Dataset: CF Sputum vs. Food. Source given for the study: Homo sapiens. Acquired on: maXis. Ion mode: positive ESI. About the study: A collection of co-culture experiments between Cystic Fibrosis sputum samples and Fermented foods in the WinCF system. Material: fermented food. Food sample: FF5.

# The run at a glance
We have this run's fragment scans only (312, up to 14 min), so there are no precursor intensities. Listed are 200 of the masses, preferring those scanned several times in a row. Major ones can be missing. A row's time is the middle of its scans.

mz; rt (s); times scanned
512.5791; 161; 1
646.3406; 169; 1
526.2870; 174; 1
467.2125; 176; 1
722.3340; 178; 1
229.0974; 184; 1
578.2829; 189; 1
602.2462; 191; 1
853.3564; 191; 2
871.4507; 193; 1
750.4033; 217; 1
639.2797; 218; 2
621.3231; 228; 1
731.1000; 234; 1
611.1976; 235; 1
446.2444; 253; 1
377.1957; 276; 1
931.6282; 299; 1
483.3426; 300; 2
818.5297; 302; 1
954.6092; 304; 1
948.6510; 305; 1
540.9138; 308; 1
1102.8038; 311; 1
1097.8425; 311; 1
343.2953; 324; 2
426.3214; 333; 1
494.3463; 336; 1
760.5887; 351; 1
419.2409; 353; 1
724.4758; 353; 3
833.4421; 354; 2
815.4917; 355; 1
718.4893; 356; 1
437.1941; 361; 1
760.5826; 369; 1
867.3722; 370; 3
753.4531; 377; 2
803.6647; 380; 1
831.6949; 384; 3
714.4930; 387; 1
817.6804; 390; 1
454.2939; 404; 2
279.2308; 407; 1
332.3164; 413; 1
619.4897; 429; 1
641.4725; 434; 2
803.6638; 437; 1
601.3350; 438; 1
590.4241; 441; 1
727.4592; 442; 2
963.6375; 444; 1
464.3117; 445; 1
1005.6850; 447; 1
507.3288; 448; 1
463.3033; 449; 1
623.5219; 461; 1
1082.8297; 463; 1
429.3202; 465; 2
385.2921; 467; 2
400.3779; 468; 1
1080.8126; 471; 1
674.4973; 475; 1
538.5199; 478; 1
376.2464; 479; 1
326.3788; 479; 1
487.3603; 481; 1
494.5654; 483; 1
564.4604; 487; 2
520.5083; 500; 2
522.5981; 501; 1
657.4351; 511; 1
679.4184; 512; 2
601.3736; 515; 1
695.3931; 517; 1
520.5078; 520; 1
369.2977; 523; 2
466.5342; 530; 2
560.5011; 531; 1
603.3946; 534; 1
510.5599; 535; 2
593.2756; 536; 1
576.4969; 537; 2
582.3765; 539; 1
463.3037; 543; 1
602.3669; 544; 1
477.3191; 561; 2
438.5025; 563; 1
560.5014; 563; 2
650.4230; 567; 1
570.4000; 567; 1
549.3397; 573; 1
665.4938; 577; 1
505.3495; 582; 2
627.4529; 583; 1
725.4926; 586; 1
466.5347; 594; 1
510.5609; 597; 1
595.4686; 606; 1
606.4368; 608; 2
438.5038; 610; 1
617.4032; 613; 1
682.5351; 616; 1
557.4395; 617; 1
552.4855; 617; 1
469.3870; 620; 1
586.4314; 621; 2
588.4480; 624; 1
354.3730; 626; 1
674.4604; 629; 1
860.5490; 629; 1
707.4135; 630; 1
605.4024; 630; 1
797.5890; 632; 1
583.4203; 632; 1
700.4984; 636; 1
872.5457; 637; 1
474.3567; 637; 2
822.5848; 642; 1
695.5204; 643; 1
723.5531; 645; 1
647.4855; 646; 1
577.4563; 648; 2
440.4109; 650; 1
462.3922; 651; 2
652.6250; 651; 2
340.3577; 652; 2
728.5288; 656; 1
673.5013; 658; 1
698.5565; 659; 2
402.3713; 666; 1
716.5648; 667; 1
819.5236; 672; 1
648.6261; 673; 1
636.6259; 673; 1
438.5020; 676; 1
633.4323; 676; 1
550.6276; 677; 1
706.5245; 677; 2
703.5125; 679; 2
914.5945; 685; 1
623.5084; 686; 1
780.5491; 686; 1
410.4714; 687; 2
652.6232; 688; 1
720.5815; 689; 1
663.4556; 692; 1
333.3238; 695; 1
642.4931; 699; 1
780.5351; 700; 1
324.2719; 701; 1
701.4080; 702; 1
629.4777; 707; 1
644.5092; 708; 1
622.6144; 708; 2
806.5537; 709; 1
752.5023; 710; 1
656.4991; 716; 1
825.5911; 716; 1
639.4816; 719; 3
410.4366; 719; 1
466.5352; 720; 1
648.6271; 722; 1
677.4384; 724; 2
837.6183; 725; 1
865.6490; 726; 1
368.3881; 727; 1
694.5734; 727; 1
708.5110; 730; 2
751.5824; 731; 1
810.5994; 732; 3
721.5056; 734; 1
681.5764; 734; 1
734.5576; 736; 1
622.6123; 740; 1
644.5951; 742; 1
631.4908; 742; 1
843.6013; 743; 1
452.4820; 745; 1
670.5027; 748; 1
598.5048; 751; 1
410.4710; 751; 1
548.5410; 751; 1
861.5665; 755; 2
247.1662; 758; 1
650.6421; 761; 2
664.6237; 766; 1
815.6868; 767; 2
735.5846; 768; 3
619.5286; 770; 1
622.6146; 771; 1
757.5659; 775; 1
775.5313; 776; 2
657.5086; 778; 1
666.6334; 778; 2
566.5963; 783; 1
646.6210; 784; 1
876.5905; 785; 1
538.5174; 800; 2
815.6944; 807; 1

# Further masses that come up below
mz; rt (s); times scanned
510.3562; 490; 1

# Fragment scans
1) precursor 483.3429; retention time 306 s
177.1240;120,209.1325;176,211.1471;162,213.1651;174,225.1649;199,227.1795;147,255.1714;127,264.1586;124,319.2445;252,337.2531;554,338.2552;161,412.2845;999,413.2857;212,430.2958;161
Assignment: Formula C26H43NO6, ion [M+NH4]+. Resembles glycocholic acid (CC(CCC(O)=NCC(=O)O)C1CCC2C3C(O)CC4CC(O)CCC4(C)C3CC(O)C12C) but not peak for peak; possibly an isomer.
Peak formulas, by exact mass: 430.2958 = C26H40NO4+ (loss of 2 H2O + NH3) | 412.2845 = C26H38NO3+ | 337.2531 = C24H33O+ | 255.1714 = C13H23N2O3+ | 227.1795 = C17H23+ | 225.1649 = C17H21+ | 213.1651 = C16H21+ | 209.1325 = C16H17+

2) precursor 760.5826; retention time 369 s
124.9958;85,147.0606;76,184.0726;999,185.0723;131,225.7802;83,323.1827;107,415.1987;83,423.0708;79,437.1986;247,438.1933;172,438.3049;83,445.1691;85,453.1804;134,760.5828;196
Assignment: phosphatidylcholine; PC 34:1; C42H82NO8P; [M+H]+.
Peak formulas, by exact mass: 760.5828 = C42H83NO8P+ precursor | 184.0726 = C5H15NO4P+

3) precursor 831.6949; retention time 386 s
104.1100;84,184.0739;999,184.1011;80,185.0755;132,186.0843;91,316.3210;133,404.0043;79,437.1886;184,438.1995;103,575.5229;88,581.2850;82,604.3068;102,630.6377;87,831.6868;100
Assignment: Probably SM 42:0;O4, C47H97N2O8P, as [M+H-H2O]+.
Peak formulas, by exact mass: 831.6868 = C47H96N2O7P+ precursor | 316.3210 = C19H42NO2+ | 184.0739 = C5H15NO4P+

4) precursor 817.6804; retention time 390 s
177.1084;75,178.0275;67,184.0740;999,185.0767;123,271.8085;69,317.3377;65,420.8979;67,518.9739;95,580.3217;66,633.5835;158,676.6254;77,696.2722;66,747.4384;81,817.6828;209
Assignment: Probably PC O-38:2, C46H90NO7P, as [M+NH4]+.
Peak formulas, by exact mass: 817.6828 = C46H94N2O7P+ precursor | 676.6254 = C43H82NO4+ | 633.5835 = C41H77O4+ | 184.0740 = C5H15NO4P+ | 178.0275 = C5H9NO4P+

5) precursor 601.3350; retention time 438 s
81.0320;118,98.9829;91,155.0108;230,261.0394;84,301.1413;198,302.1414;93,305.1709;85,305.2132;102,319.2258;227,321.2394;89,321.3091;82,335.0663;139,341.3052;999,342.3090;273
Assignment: Probably LPI 18:0, C27H53O12P, as [M+H]+. This scan alone may not settle the call.
Peak formulas, by exact mass: 341.3052 = C21H41O3+ | 319.2258 = C20H31O3+ | 301.1413 = C11H26O7P+ | 261.0394 = C13H9O6+ | 155.0108 = C3H8O5P+

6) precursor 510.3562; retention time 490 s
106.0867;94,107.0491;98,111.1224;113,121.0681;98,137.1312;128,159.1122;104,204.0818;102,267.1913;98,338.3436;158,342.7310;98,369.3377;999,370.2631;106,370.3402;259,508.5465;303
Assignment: Level 3: LPE 20:0 | C25H52NO7P | [M+H]+.
Peak formulas, by exact mass: 369.3377 = C23H45O3+ | 338.3436 = C22H44NO+ | 107.0491 = C7H7O+ | 106.0867 = C4H12NO2+

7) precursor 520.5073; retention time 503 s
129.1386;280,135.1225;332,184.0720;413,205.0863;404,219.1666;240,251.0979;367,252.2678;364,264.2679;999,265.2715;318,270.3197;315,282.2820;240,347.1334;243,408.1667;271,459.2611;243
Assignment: The fragments point to ceramide: Cer 18:1;O2/16:0, C34H67NO3, [M+H-H2O]+. Double-bond positions are not determined.
Peak formulas, by exact mass: 264.2679 = C18H34N+ | 252.2678 = C17H34N+

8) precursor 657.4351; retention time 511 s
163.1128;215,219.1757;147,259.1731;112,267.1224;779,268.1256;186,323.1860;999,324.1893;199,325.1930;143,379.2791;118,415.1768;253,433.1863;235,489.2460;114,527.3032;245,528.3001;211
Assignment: Tentatively CC(C)(C)c1cc(CCC(=O)OCC(CO)(CO)COC(=O)CCc2cc(C(C)(C)C)c(O)c(C(C)(C)C)c2)cc(C(C)(C)C)c1O (C39H60O8, [M+H]+).
Candidates for C39H60O8 [M+H]+, with the chance of each: CC(C)(C)c1cc(CCC(=O)OCC(CO)(CO)COC(=O)CCc2cc(C(C)(C)C)c(O)c(C(C)(C)C)c2)cc(C(C)(C)C)c1O: 0.60 | CC(C)(C)c1cc(CCC(=O)OCC(C)(COC(=O)CCc2cc(C(C)(C)C)c(O)c(C(C)(C)C)c2)C(O)O)cc(C(C)(C)C)c1O: 0.07 | something else: 0.33
Peak formulas, by exact mass: 527.3032 = C31H43O7+ | 433.1863 = C23H29O8+ | 415.1768 = C23H27O7+ | 323.1860 = C18H27O5+ | 267.1224 = C14H19O5+ | 219.1757 = C15H23O+ | 163.1128 = C11H15O+

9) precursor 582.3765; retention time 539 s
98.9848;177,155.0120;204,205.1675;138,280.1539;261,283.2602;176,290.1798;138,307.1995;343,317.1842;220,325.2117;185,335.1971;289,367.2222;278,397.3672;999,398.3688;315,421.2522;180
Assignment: Tentatively the lipid PS O-22:0 (C28H56NO9P, [M+H]+).
Peak formulas, by exact mass: 397.3672 = C25H49O3+ | 335.1971 = C16H32O5P+ | 280.1539 = C15H22NO4+ | 98.9848 = H4O4P+

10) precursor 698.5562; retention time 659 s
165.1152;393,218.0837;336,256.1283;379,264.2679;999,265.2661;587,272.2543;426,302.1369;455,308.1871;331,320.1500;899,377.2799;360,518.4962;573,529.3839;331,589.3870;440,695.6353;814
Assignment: Level 3: HexCer 18:1;O2/16:1 | C40H75NO8 | [M+H]+. Double-bond positions are not determined.
Peak formulas, by exact mass: 518.4962 = C34H64NO2+ | 320.1500 = C17H22NO5+ | 308.1871 = C17H26NO4+ | 302.1369 = C14H22O7+• | 264.2679 = C18H34N+ | 165.1152 = C10H15NO+•

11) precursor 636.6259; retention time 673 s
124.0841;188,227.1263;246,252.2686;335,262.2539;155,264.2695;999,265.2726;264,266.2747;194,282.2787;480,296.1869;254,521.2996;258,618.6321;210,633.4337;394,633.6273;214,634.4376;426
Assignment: Lipid: Cer 18:1;O2/23:0 (C41H81NO3, [M+H]+).
Peak formulas, by exact mass: 282.2787 = C18H36NO+ | 264.2695 = C18H34N+ | 262.2539 = C18H32N+ | 252.2686 = C17H34N+

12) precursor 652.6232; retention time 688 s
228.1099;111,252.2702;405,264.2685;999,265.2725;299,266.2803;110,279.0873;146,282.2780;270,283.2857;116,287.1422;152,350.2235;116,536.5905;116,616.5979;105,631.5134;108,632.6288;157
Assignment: Probably Cer 41:1;O3, C41H81NO4, as [M+H]+.

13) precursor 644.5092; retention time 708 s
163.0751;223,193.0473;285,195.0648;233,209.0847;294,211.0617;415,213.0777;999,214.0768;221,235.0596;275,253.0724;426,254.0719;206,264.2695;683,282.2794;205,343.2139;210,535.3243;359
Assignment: The fragments point to hexosylceramide: HexCer 18:1;O2/12:0, C36H69NO8, [M+H]+. Double-bond positions are not determined.
Peak formulas, by exact mass: 343.2139 = C21H29NO3+• | 282.2794 = C18H36NO+ | 264.2695 = C18H34N+ | 253.0724 = C12H13O6+ | 235.0596 = C12H11O5+ | 213.0777 = C13H11NO2+• | 209.0847 = C14H11NO+• | 195.0648 = C10H11O4+ | 163.0751 = C10H11O2+

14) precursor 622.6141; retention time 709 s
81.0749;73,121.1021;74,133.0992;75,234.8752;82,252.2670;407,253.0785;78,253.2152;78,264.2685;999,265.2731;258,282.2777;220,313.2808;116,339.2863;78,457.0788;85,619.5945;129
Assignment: ceramide; Cer 18:1;O2/22:0; C40H79NO3; [M+H]+.
Peak formulas, by exact mass: 264.2685 = C18H34N+ | 121.1021 = C9H13+

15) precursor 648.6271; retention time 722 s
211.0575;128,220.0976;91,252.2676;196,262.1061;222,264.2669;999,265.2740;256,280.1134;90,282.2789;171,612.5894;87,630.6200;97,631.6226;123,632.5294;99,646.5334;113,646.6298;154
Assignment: [M+H]+ of Cer 18:1;O2/24:1, C42H81NO3 (rule-based lipid annotation).
Peak formulas, by exact mass: 630.6200 = C42H80NO2+ (loss of H2O) | 282.2789 = C18H36NO+

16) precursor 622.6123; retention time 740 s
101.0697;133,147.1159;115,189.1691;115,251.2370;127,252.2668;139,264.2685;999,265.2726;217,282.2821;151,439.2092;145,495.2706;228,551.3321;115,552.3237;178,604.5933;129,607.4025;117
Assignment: Probably Cer 40:1;O2, C40H79NO3, as [M+H]+.

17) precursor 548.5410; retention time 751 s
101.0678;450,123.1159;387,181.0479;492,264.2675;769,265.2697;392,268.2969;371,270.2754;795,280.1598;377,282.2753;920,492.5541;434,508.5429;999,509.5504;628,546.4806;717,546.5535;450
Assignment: The fragments point to ceramide: Cer 18:1;O2/18:0, C36H71NO3, [M+H-H2O]+.

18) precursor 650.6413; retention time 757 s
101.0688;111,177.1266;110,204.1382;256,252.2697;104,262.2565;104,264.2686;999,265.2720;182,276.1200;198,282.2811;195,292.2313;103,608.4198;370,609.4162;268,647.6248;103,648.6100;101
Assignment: Cer 18:1;O2/24:0, C42H83NO3, [M+H]+; ceramide by its class-specific fragments. Double-bond positions are not determined.
Peak formulas, by exact mass: 264.2686 = C18H34N+ | 252.2697 = C17H34N+

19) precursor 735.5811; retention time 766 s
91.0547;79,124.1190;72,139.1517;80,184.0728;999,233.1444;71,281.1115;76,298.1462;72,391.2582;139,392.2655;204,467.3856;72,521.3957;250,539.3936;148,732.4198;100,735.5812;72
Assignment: Tentatively the lipid SM 38:4;O2 (C43H81N2O6P, [M+H-H2O]+).
Peak formulas, by exact mass: 735.5812 = C43H80N2O5P+ precursor | 184.0728 = C5H15NO4P+ | 91.0547 = C7H7+

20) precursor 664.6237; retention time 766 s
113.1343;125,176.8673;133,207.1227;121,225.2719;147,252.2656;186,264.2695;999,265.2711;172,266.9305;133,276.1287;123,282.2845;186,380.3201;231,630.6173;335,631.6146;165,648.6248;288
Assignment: Probably Cer 42:2;O3, C42H81NO4, as [M+H]+. Some main peaks are unassigned, so the spectrum may be mixed.

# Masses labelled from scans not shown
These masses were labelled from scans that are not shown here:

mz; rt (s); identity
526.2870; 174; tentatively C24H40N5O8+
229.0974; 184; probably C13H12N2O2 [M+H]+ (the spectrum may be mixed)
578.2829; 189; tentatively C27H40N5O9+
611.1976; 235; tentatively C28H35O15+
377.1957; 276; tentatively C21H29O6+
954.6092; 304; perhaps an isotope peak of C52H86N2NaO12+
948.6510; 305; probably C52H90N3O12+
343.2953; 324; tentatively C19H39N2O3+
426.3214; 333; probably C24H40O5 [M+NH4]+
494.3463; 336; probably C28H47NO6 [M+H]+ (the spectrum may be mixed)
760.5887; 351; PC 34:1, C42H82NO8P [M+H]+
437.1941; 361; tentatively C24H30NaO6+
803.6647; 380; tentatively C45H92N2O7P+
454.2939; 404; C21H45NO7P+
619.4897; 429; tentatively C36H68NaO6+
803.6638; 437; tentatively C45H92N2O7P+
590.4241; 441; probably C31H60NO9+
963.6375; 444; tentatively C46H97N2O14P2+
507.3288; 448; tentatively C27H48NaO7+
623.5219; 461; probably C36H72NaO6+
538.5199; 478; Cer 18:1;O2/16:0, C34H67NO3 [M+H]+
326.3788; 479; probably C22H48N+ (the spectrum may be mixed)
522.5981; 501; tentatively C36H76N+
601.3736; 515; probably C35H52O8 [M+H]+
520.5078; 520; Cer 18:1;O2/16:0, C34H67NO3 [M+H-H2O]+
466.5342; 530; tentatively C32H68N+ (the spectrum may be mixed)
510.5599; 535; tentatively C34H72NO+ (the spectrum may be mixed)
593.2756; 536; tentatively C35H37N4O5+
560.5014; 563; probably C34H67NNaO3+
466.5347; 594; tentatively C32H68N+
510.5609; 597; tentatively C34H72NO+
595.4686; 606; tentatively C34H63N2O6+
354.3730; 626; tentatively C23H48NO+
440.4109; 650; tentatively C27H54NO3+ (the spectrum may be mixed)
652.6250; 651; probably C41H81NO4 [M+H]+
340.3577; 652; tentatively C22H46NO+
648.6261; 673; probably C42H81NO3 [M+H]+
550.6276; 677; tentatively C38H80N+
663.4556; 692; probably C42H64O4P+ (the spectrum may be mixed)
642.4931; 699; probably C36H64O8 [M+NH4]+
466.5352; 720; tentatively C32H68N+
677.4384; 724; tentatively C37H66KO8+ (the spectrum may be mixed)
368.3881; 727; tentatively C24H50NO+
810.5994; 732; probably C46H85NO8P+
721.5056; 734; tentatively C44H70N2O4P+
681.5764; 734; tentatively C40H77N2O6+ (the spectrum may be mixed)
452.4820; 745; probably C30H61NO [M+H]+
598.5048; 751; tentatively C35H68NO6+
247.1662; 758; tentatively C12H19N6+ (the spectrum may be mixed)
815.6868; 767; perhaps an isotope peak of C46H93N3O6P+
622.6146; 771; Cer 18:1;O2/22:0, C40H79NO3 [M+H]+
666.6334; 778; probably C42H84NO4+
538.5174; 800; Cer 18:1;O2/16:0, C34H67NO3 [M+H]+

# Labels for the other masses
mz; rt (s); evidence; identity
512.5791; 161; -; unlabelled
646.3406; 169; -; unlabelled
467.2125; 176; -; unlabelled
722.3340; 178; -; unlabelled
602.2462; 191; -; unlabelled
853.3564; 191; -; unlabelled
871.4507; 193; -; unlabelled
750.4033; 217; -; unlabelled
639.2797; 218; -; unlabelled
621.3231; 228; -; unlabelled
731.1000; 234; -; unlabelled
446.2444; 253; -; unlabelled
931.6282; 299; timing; probably [2M+H]+ of the molecule that gives 483.3426 (tentatively glycocholic acid or an isomer)
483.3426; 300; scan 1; tentatively glycocholic acid or an isomer, C26H43NO6 [M+NH4]+
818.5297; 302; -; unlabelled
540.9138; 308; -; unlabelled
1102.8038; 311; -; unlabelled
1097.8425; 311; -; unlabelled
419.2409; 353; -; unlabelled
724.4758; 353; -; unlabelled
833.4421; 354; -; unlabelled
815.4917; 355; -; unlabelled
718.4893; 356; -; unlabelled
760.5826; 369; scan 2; PC 34:1, C42H82NO8P [M+H]+
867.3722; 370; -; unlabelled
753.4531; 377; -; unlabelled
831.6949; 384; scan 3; likely SM 42:0;O4, C47H97N2O8P [M+H-H2O]+
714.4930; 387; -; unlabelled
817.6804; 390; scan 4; likely PC O-38:2, C46H90NO7P [M+NH4]+
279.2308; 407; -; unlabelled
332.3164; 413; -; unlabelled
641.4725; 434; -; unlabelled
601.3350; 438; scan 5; likely LPI 18:0, C27H53O12P [M+H]+
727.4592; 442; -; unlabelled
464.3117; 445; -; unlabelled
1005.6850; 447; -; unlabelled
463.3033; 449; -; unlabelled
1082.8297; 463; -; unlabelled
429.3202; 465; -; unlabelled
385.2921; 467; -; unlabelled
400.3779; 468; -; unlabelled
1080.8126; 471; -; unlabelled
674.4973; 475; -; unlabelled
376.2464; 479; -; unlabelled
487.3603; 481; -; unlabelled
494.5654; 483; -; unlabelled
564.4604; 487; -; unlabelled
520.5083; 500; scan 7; Cer 18:1;O2/16:0, C34H67NO3 [M+H-H2O]+
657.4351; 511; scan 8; tentatively CC(C)(C)c1cc(CCC(=O)OCC(CO)(CO)COC(=O)CCc2cc(C(C)(C)C)c(O)c(C(C)(C)C)c2)cc(C(C)(C)C)c1O, C39H60O8 [M+H]+, usually a lab contaminant
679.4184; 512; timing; probably [M+Na]+ of the molecule that gives 657.4351 (C39H60O8), usually a lab contaminant
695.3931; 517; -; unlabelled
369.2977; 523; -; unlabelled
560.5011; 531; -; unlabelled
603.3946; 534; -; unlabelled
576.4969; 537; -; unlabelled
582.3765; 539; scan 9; tentatively PS O-22:0, C28H56NO9P [M+H]+
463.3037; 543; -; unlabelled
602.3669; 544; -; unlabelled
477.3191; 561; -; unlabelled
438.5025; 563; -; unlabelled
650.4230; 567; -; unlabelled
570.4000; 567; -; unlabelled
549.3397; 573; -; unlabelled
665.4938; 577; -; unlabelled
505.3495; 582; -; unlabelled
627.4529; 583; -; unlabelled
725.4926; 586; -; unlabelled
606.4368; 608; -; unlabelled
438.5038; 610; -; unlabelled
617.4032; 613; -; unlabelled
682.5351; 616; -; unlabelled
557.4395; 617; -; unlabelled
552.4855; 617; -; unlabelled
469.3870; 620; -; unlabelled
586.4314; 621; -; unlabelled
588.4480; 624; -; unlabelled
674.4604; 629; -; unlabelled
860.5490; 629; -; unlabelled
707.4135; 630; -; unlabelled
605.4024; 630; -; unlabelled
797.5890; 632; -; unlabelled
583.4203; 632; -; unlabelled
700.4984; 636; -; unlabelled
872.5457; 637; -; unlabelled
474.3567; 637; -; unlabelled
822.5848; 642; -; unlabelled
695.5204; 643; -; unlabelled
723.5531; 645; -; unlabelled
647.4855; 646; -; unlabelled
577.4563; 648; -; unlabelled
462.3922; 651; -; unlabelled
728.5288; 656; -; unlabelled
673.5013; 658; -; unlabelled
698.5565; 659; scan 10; HexCer 18:1;O2/16:1, C40H75NO8 [M+H]+
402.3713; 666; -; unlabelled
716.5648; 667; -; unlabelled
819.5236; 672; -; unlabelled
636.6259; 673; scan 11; Cer 18:1;O2/23:0, C41H81NO3 [M+H]+
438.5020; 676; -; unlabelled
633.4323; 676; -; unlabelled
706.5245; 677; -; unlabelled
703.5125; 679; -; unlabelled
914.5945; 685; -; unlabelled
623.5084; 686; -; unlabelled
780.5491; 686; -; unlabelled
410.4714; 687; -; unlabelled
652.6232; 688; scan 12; likely Cer 41:1;O3, C41H81NO4 [M+H]+
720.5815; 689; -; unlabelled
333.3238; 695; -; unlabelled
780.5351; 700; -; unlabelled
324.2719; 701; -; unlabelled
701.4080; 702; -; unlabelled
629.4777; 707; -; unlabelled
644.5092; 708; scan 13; HexCer 18:1;O2/12:0, C36H69NO8 [M+H]+
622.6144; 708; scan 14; Cer 18:1;O2/22:0, C40H79NO3 [M+H]+
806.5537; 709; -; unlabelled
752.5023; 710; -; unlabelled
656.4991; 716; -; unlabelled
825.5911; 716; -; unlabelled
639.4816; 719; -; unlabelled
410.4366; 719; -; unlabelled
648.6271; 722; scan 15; Cer 18:1;O2/24:1, C42H81NO3 [M+H]+
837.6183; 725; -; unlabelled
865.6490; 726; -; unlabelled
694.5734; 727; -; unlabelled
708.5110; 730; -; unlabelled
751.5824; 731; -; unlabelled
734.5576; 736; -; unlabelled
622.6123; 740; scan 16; likely Cer 40:1;O2, C40H79NO3 [M+H]+
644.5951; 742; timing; probably [M+Na]+ of the molecule that gives 622.6123 (likely Cer 40:1;O2)
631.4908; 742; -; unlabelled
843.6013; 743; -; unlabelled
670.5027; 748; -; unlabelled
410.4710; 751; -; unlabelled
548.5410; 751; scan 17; Cer 18:1;O2/18:0, C36H71NO3 [M+H-H2O]+
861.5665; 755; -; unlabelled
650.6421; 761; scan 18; Cer 18:1;O2/24:0, C42H83NO3 [M+H]+
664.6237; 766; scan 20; likely Cer 42:2;O3, C42H81NO4 [M+H]+ (the spectrum may be mixed)
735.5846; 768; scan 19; tentatively SM 38:4;O2, C43H81N2O6P [M+H-H2O]+
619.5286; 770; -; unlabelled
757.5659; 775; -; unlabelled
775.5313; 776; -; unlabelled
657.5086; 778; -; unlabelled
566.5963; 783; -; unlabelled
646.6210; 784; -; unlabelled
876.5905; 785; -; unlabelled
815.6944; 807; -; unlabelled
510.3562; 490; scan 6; LPE 20:0, C25H52NO7P [M+H]+

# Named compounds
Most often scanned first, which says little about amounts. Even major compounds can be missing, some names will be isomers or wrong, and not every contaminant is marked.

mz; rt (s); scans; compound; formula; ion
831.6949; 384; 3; likely SM 42:0;O4; C47H97N2O8P; [M+H-H2O]+
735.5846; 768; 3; tentatively SM 38:4;O2; C43H81N2O6P; [M+H-H2O]+
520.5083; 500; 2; Cer 18:1;O2/16:0; C34H67NO3; [M+H-H2O]+
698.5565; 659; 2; HexCer 18:1;O2/16:1; C40H75NO8; [M+H]+
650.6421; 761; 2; Cer 18:1;O2/24:0; C42H83NO3; [M+H]+
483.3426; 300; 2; tentatively glycocholic acid or an isomer; C26H43NO6; [M+NH4]+
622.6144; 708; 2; Cer 18:1;O2/22:0; C40H79NO3; [M+H]+
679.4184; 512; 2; tentatively CC(C)(C)c1cc(CCC(=O)OCC(CO)(CO)COC(=O)CCc2cc(C(C)(C)C)c(O)c(C(C)(C)C)c2)cc(C(C)(C)C)c1O, usually a lab contaminant; C39H60O8; probably [M+Na]+
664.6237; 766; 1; likely Cer 42:2;O3 (the spectrum may be mixed); C42H81NO4; [M+H]+
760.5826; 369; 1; PC 34:1; C42H82NO8P; [M+H]+
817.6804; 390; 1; likely PC O-38:2; C46H90NO7P; [M+NH4]+
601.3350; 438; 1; likely LPI 18:0; C27H53O12P; [M+H]+
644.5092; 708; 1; HexCer 18:1;O2/12:0; C36H69NO8; [M+H]+
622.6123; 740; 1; likely Cer 40:1;O2; C40H79NO3; [M+H]+
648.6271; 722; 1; Cer 18:1;O2/24:1; C42H81NO3; [M+H]+
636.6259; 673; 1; Cer 18:1;O2/23:0; C41H81NO3; [M+H]+
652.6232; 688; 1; likely Cer 41:1;O3; C41H81NO4; [M+H]+
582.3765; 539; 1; tentatively PS O-22:0; C28H56NO9P; [M+H]+
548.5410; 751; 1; Cer 18:1;O2/18:0; C36H71NO3; [M+H-H2O]+
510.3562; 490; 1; LPE 20:0; C25H52NO7P; [M+H]+